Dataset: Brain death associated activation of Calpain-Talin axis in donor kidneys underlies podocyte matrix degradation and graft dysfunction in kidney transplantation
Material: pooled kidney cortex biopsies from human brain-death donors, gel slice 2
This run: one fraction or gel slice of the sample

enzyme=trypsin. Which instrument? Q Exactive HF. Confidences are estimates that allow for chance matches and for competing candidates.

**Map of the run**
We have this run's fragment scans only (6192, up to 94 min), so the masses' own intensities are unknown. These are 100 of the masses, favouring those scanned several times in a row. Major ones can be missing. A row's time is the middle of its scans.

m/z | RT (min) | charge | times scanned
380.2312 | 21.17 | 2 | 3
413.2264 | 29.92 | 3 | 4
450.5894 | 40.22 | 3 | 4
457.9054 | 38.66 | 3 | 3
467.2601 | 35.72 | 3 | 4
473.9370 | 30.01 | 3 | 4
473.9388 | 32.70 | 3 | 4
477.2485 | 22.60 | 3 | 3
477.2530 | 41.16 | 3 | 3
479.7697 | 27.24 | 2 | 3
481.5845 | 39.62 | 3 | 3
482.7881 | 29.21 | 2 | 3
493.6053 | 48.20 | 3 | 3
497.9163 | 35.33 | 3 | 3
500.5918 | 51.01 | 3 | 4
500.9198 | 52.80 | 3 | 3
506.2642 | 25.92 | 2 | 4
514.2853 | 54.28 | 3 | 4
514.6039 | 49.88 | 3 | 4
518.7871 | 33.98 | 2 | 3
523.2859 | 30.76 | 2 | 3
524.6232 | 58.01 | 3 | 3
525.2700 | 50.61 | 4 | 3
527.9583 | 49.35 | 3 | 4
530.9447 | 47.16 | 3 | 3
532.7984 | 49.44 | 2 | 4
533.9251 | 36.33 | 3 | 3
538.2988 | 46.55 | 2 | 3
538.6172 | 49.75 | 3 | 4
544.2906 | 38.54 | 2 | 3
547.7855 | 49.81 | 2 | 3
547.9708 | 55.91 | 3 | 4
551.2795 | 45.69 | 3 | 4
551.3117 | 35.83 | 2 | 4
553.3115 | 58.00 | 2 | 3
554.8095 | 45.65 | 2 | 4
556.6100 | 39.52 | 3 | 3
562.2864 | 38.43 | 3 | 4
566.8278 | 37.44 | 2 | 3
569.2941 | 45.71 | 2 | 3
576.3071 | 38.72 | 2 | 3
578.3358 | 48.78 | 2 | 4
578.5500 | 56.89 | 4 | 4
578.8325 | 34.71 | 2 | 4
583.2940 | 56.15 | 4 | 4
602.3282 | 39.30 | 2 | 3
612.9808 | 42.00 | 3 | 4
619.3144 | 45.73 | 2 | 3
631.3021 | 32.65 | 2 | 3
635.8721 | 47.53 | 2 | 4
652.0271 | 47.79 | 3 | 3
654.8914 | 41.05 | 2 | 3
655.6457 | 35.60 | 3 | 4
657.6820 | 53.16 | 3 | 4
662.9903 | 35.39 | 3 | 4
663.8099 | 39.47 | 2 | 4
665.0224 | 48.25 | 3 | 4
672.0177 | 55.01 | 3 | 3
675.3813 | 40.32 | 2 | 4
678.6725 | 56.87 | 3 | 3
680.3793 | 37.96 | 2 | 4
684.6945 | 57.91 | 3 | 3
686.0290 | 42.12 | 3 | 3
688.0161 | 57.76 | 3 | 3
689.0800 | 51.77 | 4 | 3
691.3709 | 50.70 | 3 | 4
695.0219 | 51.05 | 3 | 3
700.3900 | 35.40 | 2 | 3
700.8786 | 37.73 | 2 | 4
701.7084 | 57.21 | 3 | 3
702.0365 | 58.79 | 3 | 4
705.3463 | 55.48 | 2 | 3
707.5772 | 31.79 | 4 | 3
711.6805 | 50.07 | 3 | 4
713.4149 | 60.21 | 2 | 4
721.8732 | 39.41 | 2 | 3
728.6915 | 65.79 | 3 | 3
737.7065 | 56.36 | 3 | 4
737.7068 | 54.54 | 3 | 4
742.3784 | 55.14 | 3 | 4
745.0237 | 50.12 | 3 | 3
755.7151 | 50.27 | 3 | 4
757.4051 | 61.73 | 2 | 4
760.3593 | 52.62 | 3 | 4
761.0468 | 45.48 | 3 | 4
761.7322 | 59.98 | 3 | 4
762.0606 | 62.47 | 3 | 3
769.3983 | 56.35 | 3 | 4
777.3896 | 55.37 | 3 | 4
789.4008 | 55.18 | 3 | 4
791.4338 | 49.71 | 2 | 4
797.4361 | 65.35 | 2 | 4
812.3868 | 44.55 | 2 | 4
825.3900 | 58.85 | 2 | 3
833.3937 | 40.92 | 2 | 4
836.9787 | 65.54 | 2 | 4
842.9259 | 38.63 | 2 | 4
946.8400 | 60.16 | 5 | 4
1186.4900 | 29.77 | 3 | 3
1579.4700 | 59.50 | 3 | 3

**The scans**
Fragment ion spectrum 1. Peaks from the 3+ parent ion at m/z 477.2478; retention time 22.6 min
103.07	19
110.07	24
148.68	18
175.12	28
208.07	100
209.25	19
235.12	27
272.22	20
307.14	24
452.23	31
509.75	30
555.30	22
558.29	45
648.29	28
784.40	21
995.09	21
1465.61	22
Identified fragments:
mz,ion
175.12,y1
555.30,y5
784.40,y7
509.75,y9²⁺
558.29,y10²⁺
452.23,y8-H2O²⁺
110.07,immonium H
Best match: GGSLPPHTQVHGSR (90%)
Source protein: Basement membrane-specific heparan sulfate proteoglycan core protein (HSPG2, P98160)

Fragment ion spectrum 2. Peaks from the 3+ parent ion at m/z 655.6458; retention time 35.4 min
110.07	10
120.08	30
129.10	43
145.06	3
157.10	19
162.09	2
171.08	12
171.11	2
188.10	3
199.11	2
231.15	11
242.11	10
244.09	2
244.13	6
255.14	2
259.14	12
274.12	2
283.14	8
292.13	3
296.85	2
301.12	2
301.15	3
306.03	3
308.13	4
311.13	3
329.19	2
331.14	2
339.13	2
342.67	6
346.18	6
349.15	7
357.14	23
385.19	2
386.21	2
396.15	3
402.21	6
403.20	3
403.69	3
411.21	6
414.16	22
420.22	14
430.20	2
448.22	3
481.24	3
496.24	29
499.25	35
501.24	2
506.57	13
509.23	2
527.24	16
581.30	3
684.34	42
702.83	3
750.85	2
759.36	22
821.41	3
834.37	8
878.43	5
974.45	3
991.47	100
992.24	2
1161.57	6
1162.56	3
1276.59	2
Identified fragments:
mz,ion
329.19,y3
386.21,y4
684.34,y7
342.67,y7²⁺
821.41,y8
411.21,y8²⁺
878.43,y9
991.47,y10
496.24,y10²⁺
1161.57,y12
581.30,y12²⁺
1276.59,y13
702.83,y15²⁺
759.36,y16²⁺
157.10,b2
244.13,b3
301.15,b4
448.22,b5
974.45,b11
255.14,y2-NH3
750.85,y16-NH3²⁺
283.14,b4-H2O
430.20,b5-H2O
129.10,a2
420.22,a5
145.06,internal-SG
171.08,internal-P(ox)G
171.11,internal-GI
242.11,internal-P(ox)GA
244.09,internal-GAD
274.12,internal-SGF-H2O
292.13,internal-SGF
301.12,internal-GADG
308.13,internal-P(ox)GH
357.14,internal-P(ox)GAD
414.16,internal-P(ox)GADG
527.24,internal-P(ox)GADGI
110.07,immonium H
120.08,immonium F
Best match: GVSGFP(ox)GADGIP(ox)GHP(ox)GQGGPR (70%)
Source protein: Collagen alpha-2(IV) chain (COL4A2, P08572), if the peptide is right

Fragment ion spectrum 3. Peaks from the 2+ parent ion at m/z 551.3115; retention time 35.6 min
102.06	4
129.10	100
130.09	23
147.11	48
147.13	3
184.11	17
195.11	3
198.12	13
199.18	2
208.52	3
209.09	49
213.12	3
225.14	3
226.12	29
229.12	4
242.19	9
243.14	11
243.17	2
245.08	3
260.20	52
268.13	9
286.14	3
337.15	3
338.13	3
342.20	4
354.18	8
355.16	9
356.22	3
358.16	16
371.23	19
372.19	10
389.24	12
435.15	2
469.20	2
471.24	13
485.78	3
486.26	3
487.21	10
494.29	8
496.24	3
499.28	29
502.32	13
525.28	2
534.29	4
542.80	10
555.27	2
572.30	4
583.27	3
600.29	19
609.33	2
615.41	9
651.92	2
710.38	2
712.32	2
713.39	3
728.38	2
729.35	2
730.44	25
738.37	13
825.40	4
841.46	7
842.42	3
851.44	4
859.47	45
Identified fragments:
mz,ion
147.11,y1
260.20,y2
389.24,y3
502.32,y4
615.41,y5
730.44,y6
859.47,y7
494.29,y8²⁺
372.19,b3
487.21,b4
713.39,b6
842.42,b7
129.10,y1-H2O
130.09,y1-NH3
242.19,y2-H2O
243.17,y2-NH3
371.23,y3-H2O
841.46,y7-H2O
485.78,y8-NH3²⁺
225.14,b2-H2O
226.12,b2-NH3
354.18,b3-H2O
355.16,b3-NH3
469.20,b4-H2O
583.27,b5-NH3
825.40,b7-NH3
542.80,precursor-NH3²⁺
229.12,internal-DI
245.08,internal-ED
342.20,internal-DII
356.22,internal-IIE
358.16,internal-EDI
471.24,internal-EDII
102.06,immonium E
Best match: NKEDIIELK (99%)
Source protein: Cubilin (CUBN, O60494)

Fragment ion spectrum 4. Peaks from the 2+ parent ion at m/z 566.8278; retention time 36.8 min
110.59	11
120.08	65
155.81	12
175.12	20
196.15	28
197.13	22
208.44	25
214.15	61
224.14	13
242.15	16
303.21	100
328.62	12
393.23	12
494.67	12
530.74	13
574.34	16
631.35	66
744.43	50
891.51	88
Identified fragments:
mz,ion
175.12,y1
303.21,y2
574.34,y5
631.35,y6
744.43,y7
891.51,y8
242.15,b2
224.14,b2-H2O
214.15,a2
120.08,immonium F
Best match: QIFLGGVDKR (99%)
Source protein: ADP/ATP translocase 2 (SLC25A5, P05141)

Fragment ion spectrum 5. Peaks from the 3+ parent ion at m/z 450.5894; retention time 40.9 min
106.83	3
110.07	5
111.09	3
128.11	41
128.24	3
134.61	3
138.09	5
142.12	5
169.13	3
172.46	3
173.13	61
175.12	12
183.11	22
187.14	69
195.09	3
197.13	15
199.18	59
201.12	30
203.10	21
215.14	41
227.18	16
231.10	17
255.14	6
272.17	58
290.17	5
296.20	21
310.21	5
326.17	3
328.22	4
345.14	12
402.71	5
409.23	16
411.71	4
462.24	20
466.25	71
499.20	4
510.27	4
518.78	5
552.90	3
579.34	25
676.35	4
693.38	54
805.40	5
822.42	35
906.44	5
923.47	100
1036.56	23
Identified fragments:
mz,ion
175.12,y1
272.17,y2
409.23,y3
466.25,y4
579.34,y5
290.17,y5²⁺
693.38,y6
822.42,y7
411.71,y7²⁺
923.47,y8
462.24,y8²⁺
1036.56,y9
518.78,y9²⁺
201.12,b2
255.14,y2-NH3
676.35,y6-NH3
805.40,y7-NH3
402.71,y7-H2O²⁺
906.44,y8-NH3
510.27,y9-NH3²⁺
183.11,b2-H2O
296.20,b3-H2O
173.13,a2
187.14,internal-TL-CO
195.09,internal-GH
197.13,internal-TL-H2O
199.18,internal-LI-CO
203.10,internal-TE-CO
215.14,internal-TL
227.18,internal-LI
231.10,internal-TE
310.21,internal-TLI-H2O
328.22,internal-TLI
345.14,internal-TEN
110.07,immonium H
Best match: VTLITENLGHPR (99%)
Source protein: Low-density lipoprotein receptor-related protein 2 (LRP2, P98164)

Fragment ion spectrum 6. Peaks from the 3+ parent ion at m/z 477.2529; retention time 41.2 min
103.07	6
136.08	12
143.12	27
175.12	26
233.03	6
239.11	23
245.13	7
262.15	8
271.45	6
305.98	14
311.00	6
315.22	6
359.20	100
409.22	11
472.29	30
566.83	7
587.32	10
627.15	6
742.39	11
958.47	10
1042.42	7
Identified fragments:
mz,ion
175.12,y1
262.15,y2
359.20,y3
472.29,y4
587.32,y5
409.22,b4
742.39,b7
958.47,b9
245.13,y2-NH3
143.12,a2
239.11,internal-TH
136.08,immonium Y
Best match: GITHIGYTDLPSR (99%)
Source protein: NAD(P) transhydrogenase, mitochondrial (NNT, Q13423)

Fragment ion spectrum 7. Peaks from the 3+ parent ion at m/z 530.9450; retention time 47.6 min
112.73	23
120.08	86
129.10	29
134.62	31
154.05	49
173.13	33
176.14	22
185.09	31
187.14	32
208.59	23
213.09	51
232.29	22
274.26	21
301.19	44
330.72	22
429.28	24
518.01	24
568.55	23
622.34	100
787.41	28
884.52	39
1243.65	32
Identified fragments:
mz,ion
301.19,y3
429.28,y4
884.52,y8
1243.65,y11
622.34,y11²⁺
129.10,y1-H2O
173.13,a2
213.09,internal-PD
120.08,immonium F
Best match: ISM(ox)PDFDLNLKGPK (90%)
Source protein: Neuroblast differentiation-associated protein AHNAK (AHNAK, Q09666)

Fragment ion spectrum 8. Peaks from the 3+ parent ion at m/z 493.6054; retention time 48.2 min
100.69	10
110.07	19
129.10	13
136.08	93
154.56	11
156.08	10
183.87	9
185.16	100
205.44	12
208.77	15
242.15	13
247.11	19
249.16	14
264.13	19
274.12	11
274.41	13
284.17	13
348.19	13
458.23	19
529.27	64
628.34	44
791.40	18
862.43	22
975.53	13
Identified fragments:
mz,ion
284.17,y2
458.23,y4
529.27,y5
628.34,y6
791.40,y7
862.43,y8
975.53,y9
129.10,y1-H2O
185.16,a2
242.15,internal-IQ
348.19,internal-YLA
110.07,immonium H
136.08,immonium Y
Best match: VIQYLAYVASSHK (99%)
Source protein: Myosin-9 (MYH9, P35579)

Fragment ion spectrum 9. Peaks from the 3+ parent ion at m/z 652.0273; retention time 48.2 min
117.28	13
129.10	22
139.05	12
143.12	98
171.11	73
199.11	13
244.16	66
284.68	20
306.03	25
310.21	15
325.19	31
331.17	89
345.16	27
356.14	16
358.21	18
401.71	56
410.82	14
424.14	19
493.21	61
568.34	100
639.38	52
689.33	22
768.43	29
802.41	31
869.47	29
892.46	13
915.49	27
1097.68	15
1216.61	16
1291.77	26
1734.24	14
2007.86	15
Identified fragments:
mz,ion
244.16,y2
358.21,y3
568.34,y5
284.68,y5²⁺
639.38,y6
768.43,y7
869.47,y8
1291.77,y12
171.11,b2
129.10,y1-H2O
143.12,a2
310.21,internal-PVL
325.19,internal-PLN
356.14,internal-PEE
493.21,internal-PEEH
689.33,internal-PEEHPV
Best match: VAPEEHPVLLTEAPLNPK (85%)
Source protein: Actin, cytoplasmic 2 (ACTG1, P63261) (or a close relative)

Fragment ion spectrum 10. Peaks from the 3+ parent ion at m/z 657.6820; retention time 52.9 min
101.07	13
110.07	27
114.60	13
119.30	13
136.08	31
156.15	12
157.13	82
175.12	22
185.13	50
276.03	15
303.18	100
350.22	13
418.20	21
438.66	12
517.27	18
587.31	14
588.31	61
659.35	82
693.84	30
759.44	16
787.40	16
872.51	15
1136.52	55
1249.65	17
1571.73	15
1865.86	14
Identified fragments:
mz,ion
175.12,y1
303.18,y3
418.20,y4
517.27,y5
588.31,y6
659.35,y7
787.40,y8
1136.52,y11
693.84,y13²⁺
185.13,b2
157.13,a2
350.22,internal-LVH
101.07,immonium Q
110.07,immonium H
136.08,immonium Y
Best match: LASTLVHLGEYQAAVDGAR (99%)
Source protein: Clathrin heavy chain 1 (CLTC, Q00610)

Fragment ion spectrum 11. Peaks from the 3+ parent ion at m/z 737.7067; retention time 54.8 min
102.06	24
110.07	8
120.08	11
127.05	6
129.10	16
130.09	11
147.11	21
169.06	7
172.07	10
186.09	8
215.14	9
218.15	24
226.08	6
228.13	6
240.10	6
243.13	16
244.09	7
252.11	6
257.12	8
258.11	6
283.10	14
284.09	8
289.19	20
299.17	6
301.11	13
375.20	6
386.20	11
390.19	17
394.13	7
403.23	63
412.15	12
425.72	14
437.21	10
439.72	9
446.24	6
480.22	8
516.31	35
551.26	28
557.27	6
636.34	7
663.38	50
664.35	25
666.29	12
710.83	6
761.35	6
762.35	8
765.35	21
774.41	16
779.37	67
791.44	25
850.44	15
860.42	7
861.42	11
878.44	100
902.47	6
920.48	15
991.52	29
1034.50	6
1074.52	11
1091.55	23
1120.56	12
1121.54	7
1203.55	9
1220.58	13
Identified fragments:
mz,ion
147.11,y1
218.15,y2
289.19,y3
403.23,y4
516.31,y5
663.38,y6
791.44,y7
920.48,y8
1091.55,y10
1220.58,y11
437.21,b4
551.26,b5
664.35,b6
779.37,b7
390.19,b7²⁺
878.44,b8
439.72,b8²⁺
991.52,b9
1120.56,b10
710.83,b13²⁺
129.10,y1-H2O
130.09,y1-NH3
386.20,y4-NH3
774.41,y7-NH3
902.47,y8-H2O
1074.52,y10-NH3
761.35,b7-H2O
762.35,b7-NH3
860.42,b8-H2O
861.42,b8-NH3
636.34,a6
850.44,a8
172.07,internal-GN
186.09,internal-NA
215.14,internal-LE-CO
226.08,internal-NE-H2O
228.13,internal-NI
240.10,internal-EQ-H2O
243.13,internal-LE
244.09,internal-NE
252.11,internal-HN
257.12,internal-NAA
258.11,internal-EQ
283.10,internal-EGN-H2O
299.17,internal-INA
301.11,internal-EGN
375.20,internal-FIN
480.22,internal-HNID
102.06,immonium E
110.07,immonium H
120.08,immonium F
Best match: LGEHNIDVLEGNEQFINAAK (99%)
Source protein: Trypsin (P00761, Sus scrofa), a common contaminant

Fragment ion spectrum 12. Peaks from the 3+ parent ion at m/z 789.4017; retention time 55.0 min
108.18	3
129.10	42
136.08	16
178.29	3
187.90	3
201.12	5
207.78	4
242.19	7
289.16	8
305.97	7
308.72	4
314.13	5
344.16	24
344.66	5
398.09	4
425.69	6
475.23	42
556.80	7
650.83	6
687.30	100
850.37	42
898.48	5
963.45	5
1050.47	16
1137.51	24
Identified fragments:
mz,ion
289.16,y3
475.23,y5
687.30,y7
344.16,y7²⁺
850.37,y8
425.69,y8²⁺
963.45,y9
1050.47,y10
1137.51,y11
242.19,b2
556.80,b10-H2O²⁺
201.12,internal-TV
314.13,internal-PDT
136.08,immonium Y
Best match: LKPDTPYTITVSSLYPDGEGGR (90%)
Source protein: Collagen alpha-1(XII) chain (COL12A1, Q99715)

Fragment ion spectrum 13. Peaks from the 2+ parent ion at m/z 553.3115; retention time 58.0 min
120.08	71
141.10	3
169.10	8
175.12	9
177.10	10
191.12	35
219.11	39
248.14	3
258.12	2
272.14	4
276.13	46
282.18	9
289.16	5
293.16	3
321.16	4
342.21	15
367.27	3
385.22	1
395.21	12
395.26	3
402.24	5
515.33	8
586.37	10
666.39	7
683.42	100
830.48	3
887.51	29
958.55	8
Identified fragments:
mz,ion
175.12,y1
289.16,y2
402.24,y3
515.33,y4
586.37,y5
683.42,y6
342.21,y6²⁺
830.48,y7
887.51,y8
958.55,y9
219.11,b2
276.13,b3
272.14,y2-NH3
385.22,y3-NH3
666.39,y6-NH3
258.12,b3-H2O
191.12,a2
248.14,a3
141.10,internal-PA-CO
169.10,internal-PA
282.18,internal-PAL
395.26,internal-PALI
120.08,immonium F
Best match: FAGFPALINR (99%)
Source protein: Maltase-glucoamylase (MGAM, O43451)

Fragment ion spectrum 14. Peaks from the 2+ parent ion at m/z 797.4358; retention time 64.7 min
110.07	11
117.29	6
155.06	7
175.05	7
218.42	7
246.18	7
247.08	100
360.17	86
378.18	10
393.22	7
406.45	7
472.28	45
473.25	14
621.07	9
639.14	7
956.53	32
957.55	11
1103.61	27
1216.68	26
Identified fragments:
mz,ion
1103.61,y9
1216.68,y10
378.18,b3
473.25,b4-H2O
Best match: VMFLLVDKETDKR (60%)
Source protein: Na(+)/H(+) exchange regulatory cofactor NHE-RF3 (PDZK1, Q5T2W1) (or a close relative), if the peptide is right

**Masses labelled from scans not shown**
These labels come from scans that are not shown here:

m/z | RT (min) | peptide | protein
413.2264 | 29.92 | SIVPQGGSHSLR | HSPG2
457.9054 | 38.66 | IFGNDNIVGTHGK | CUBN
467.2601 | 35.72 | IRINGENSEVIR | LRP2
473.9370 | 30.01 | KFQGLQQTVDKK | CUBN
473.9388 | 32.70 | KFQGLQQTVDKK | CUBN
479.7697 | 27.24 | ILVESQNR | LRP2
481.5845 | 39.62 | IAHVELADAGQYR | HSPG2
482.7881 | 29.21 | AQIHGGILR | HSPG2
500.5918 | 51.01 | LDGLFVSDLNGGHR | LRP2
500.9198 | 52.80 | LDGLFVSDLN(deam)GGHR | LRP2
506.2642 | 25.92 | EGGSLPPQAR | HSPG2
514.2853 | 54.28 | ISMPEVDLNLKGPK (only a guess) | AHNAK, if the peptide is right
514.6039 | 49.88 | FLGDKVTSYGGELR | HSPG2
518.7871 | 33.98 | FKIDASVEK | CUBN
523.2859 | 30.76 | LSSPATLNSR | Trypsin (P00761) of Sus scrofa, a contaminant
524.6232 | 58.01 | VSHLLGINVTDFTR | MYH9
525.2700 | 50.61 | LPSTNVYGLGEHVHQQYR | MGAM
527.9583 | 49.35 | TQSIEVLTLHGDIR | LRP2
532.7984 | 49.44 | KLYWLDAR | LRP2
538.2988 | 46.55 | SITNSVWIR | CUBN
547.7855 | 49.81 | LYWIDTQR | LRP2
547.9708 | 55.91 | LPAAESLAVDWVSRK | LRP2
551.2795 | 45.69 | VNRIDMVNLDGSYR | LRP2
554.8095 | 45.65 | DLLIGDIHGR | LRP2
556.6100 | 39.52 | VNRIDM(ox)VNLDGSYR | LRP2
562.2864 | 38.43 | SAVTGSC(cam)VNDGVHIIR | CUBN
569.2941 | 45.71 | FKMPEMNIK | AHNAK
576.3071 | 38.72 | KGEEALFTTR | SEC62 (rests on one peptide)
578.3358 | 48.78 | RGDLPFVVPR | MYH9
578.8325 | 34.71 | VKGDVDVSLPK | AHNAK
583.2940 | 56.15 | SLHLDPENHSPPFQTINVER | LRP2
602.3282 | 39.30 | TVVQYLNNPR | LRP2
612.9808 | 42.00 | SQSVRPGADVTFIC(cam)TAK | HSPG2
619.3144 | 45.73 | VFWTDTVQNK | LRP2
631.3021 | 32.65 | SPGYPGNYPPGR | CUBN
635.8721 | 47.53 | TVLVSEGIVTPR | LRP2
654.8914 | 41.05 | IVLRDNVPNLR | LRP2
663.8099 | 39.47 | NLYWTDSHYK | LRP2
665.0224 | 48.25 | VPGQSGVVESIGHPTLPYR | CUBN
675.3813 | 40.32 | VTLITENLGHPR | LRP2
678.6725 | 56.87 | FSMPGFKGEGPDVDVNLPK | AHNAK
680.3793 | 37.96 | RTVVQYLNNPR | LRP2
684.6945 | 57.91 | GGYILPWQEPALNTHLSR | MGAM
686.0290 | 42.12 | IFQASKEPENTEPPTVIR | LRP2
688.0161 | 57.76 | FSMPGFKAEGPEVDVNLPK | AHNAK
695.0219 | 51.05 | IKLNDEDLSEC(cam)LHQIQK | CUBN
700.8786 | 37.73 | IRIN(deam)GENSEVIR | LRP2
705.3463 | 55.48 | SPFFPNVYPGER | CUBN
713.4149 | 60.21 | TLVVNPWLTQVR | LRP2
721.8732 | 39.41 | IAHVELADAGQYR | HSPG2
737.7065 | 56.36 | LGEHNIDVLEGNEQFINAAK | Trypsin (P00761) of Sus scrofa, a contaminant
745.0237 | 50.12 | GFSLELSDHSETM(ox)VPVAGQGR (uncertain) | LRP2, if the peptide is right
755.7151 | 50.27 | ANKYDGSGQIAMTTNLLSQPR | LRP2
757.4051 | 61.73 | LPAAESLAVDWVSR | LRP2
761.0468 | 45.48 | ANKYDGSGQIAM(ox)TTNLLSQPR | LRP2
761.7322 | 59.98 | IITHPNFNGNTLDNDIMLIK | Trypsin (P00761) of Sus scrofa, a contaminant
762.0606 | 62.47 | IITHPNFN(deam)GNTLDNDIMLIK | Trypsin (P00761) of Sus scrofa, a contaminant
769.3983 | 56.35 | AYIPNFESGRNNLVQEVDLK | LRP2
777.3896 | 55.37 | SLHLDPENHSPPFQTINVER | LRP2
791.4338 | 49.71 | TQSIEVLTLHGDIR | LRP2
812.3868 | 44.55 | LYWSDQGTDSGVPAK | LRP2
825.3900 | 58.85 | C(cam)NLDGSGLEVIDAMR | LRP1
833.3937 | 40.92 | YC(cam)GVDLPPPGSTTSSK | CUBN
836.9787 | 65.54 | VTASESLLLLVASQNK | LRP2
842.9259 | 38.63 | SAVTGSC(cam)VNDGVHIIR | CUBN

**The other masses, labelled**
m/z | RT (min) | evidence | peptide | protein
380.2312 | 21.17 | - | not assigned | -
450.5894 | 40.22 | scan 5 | VTLITENLGHPR | LRP2
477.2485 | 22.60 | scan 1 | GGSLPPHTQVHGSR | HSPG2
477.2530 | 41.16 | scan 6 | GITHIGYTDLPSR | NNT
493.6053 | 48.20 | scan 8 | VIQYLAYVASSHK | MYH9
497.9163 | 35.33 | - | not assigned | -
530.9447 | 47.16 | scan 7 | ISM(ox)PDFDLNLKGPK | AHNAK
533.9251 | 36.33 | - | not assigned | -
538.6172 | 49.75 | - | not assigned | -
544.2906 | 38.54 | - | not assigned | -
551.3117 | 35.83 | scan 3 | NKEDIIELK | CUBN
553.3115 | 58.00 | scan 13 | FAGFPALINR | MGAM
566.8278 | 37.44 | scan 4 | QIFLGGVDKR | SLC25A5
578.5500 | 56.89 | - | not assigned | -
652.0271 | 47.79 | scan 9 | VAPEEHPVLLTEAPLNPK | ACTG1 (or a close relative)
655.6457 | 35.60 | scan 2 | GVSGFP(ox)GADGIP(ox)GHP(ox)GQGGPR (uncertain) | COL4A2, if the peptide is right
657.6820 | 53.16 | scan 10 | LASTLVHLGEYQAAVDGAR | CLTC
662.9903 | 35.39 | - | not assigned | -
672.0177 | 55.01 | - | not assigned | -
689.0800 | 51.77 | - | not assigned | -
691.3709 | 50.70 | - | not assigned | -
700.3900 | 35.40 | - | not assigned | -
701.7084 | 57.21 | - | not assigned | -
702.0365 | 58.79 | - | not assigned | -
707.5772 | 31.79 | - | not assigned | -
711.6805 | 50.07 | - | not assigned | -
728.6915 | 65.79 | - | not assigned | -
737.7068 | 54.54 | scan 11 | LGEHNIDVLEGNEQFINAAK | Trypsin (P00761) of Sus scrofa, a contaminant
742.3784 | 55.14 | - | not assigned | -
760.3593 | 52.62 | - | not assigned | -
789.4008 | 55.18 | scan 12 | LKPDTPYTITVSSLYPDGEGGR | COL12A1
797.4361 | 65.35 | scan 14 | VMFLLVDKETDKR (uncertain) | PDZK1 (or a close relative), if the peptide is right
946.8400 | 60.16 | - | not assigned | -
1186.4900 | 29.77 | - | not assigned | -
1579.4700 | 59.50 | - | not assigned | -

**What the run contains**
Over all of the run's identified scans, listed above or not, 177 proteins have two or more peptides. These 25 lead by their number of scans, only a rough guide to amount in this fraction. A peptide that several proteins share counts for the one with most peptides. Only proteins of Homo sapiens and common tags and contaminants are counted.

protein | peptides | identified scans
Low-density lipoprotein receptor-related protein 2 (LRP2, P98164) | 128 | 354
Cubilin (CUBN, O60494) | 75 | 178
Plectin (PLEC, Q15149) | 142 | 158
Neuroblast differentiation-associated protein AHNAK (AHNAK, Q09666) | 114 | 154
Basement membrane-specific heparan sulfate proteoglycan core protein (HSPG2, P98160) | 89 | 146
Collagen alpha-1(XII) chain (COL12A1, Q99715) | 76 | 91
Nesprin-2 (SYNE2, Q8WXH0) | 84 | 86
Myosin-9 (MYH9, P35579) | 61 | 81
Cytoplasmic dynein 1 heavy chain 1 (DYNC1H1, Q14204) | 66 | 68
Microtubule-actin cross-linking factor 1, isoforms 1/2/3/4/5 (MACF1, Q9UPN3) | 63 | 67
Laminin subunit alpha-5 (LAMA5, O15230) | 43 | 49
E3 ubiquitin-protein ligase HUWE1 (HUWE1, Q7Z6Z7) | 44 | 47
Prolow-density lipoprotein receptor-related protein 1 (LRP1, Q07954) | 41 | 47
Tenascin-X (TNXB, P22105) | 43 | 44
Lipopolysaccharide-responsive and beige-like anchor protein (LRBA, P50851) | 34 | 43
Maltase-glucoamylase (MGAM, O43451) | 27 | 42
NAD(P) transhydrogenase, mitochondrial (NNT, Q13423) | 33 | 40
Clathrin heavy chain 1 (CLTC, Q00610) | 31 | 39
Agrin (AGRN, O00468) | 31 | 38
Collagen alpha-1(XIV) chain (COL14A1, Q05707) | 30 | 35
Spectrin beta chain, non-erythrocytic 1 (SPTBN1, Q01082) | 27 | 27
E3 ubiquitin-protein ligase UBR4 (UBR4, Q5T4S7) | 25 | 25
Keratin, type II cytoskeletal 1 (KRT1, P04264), a common contaminant | 20 | 25
Trypsin (P00761, Sus scrofa), a common contaminant | 5 | 25
Filamin-A (FLNA, P21333) | 22 | 23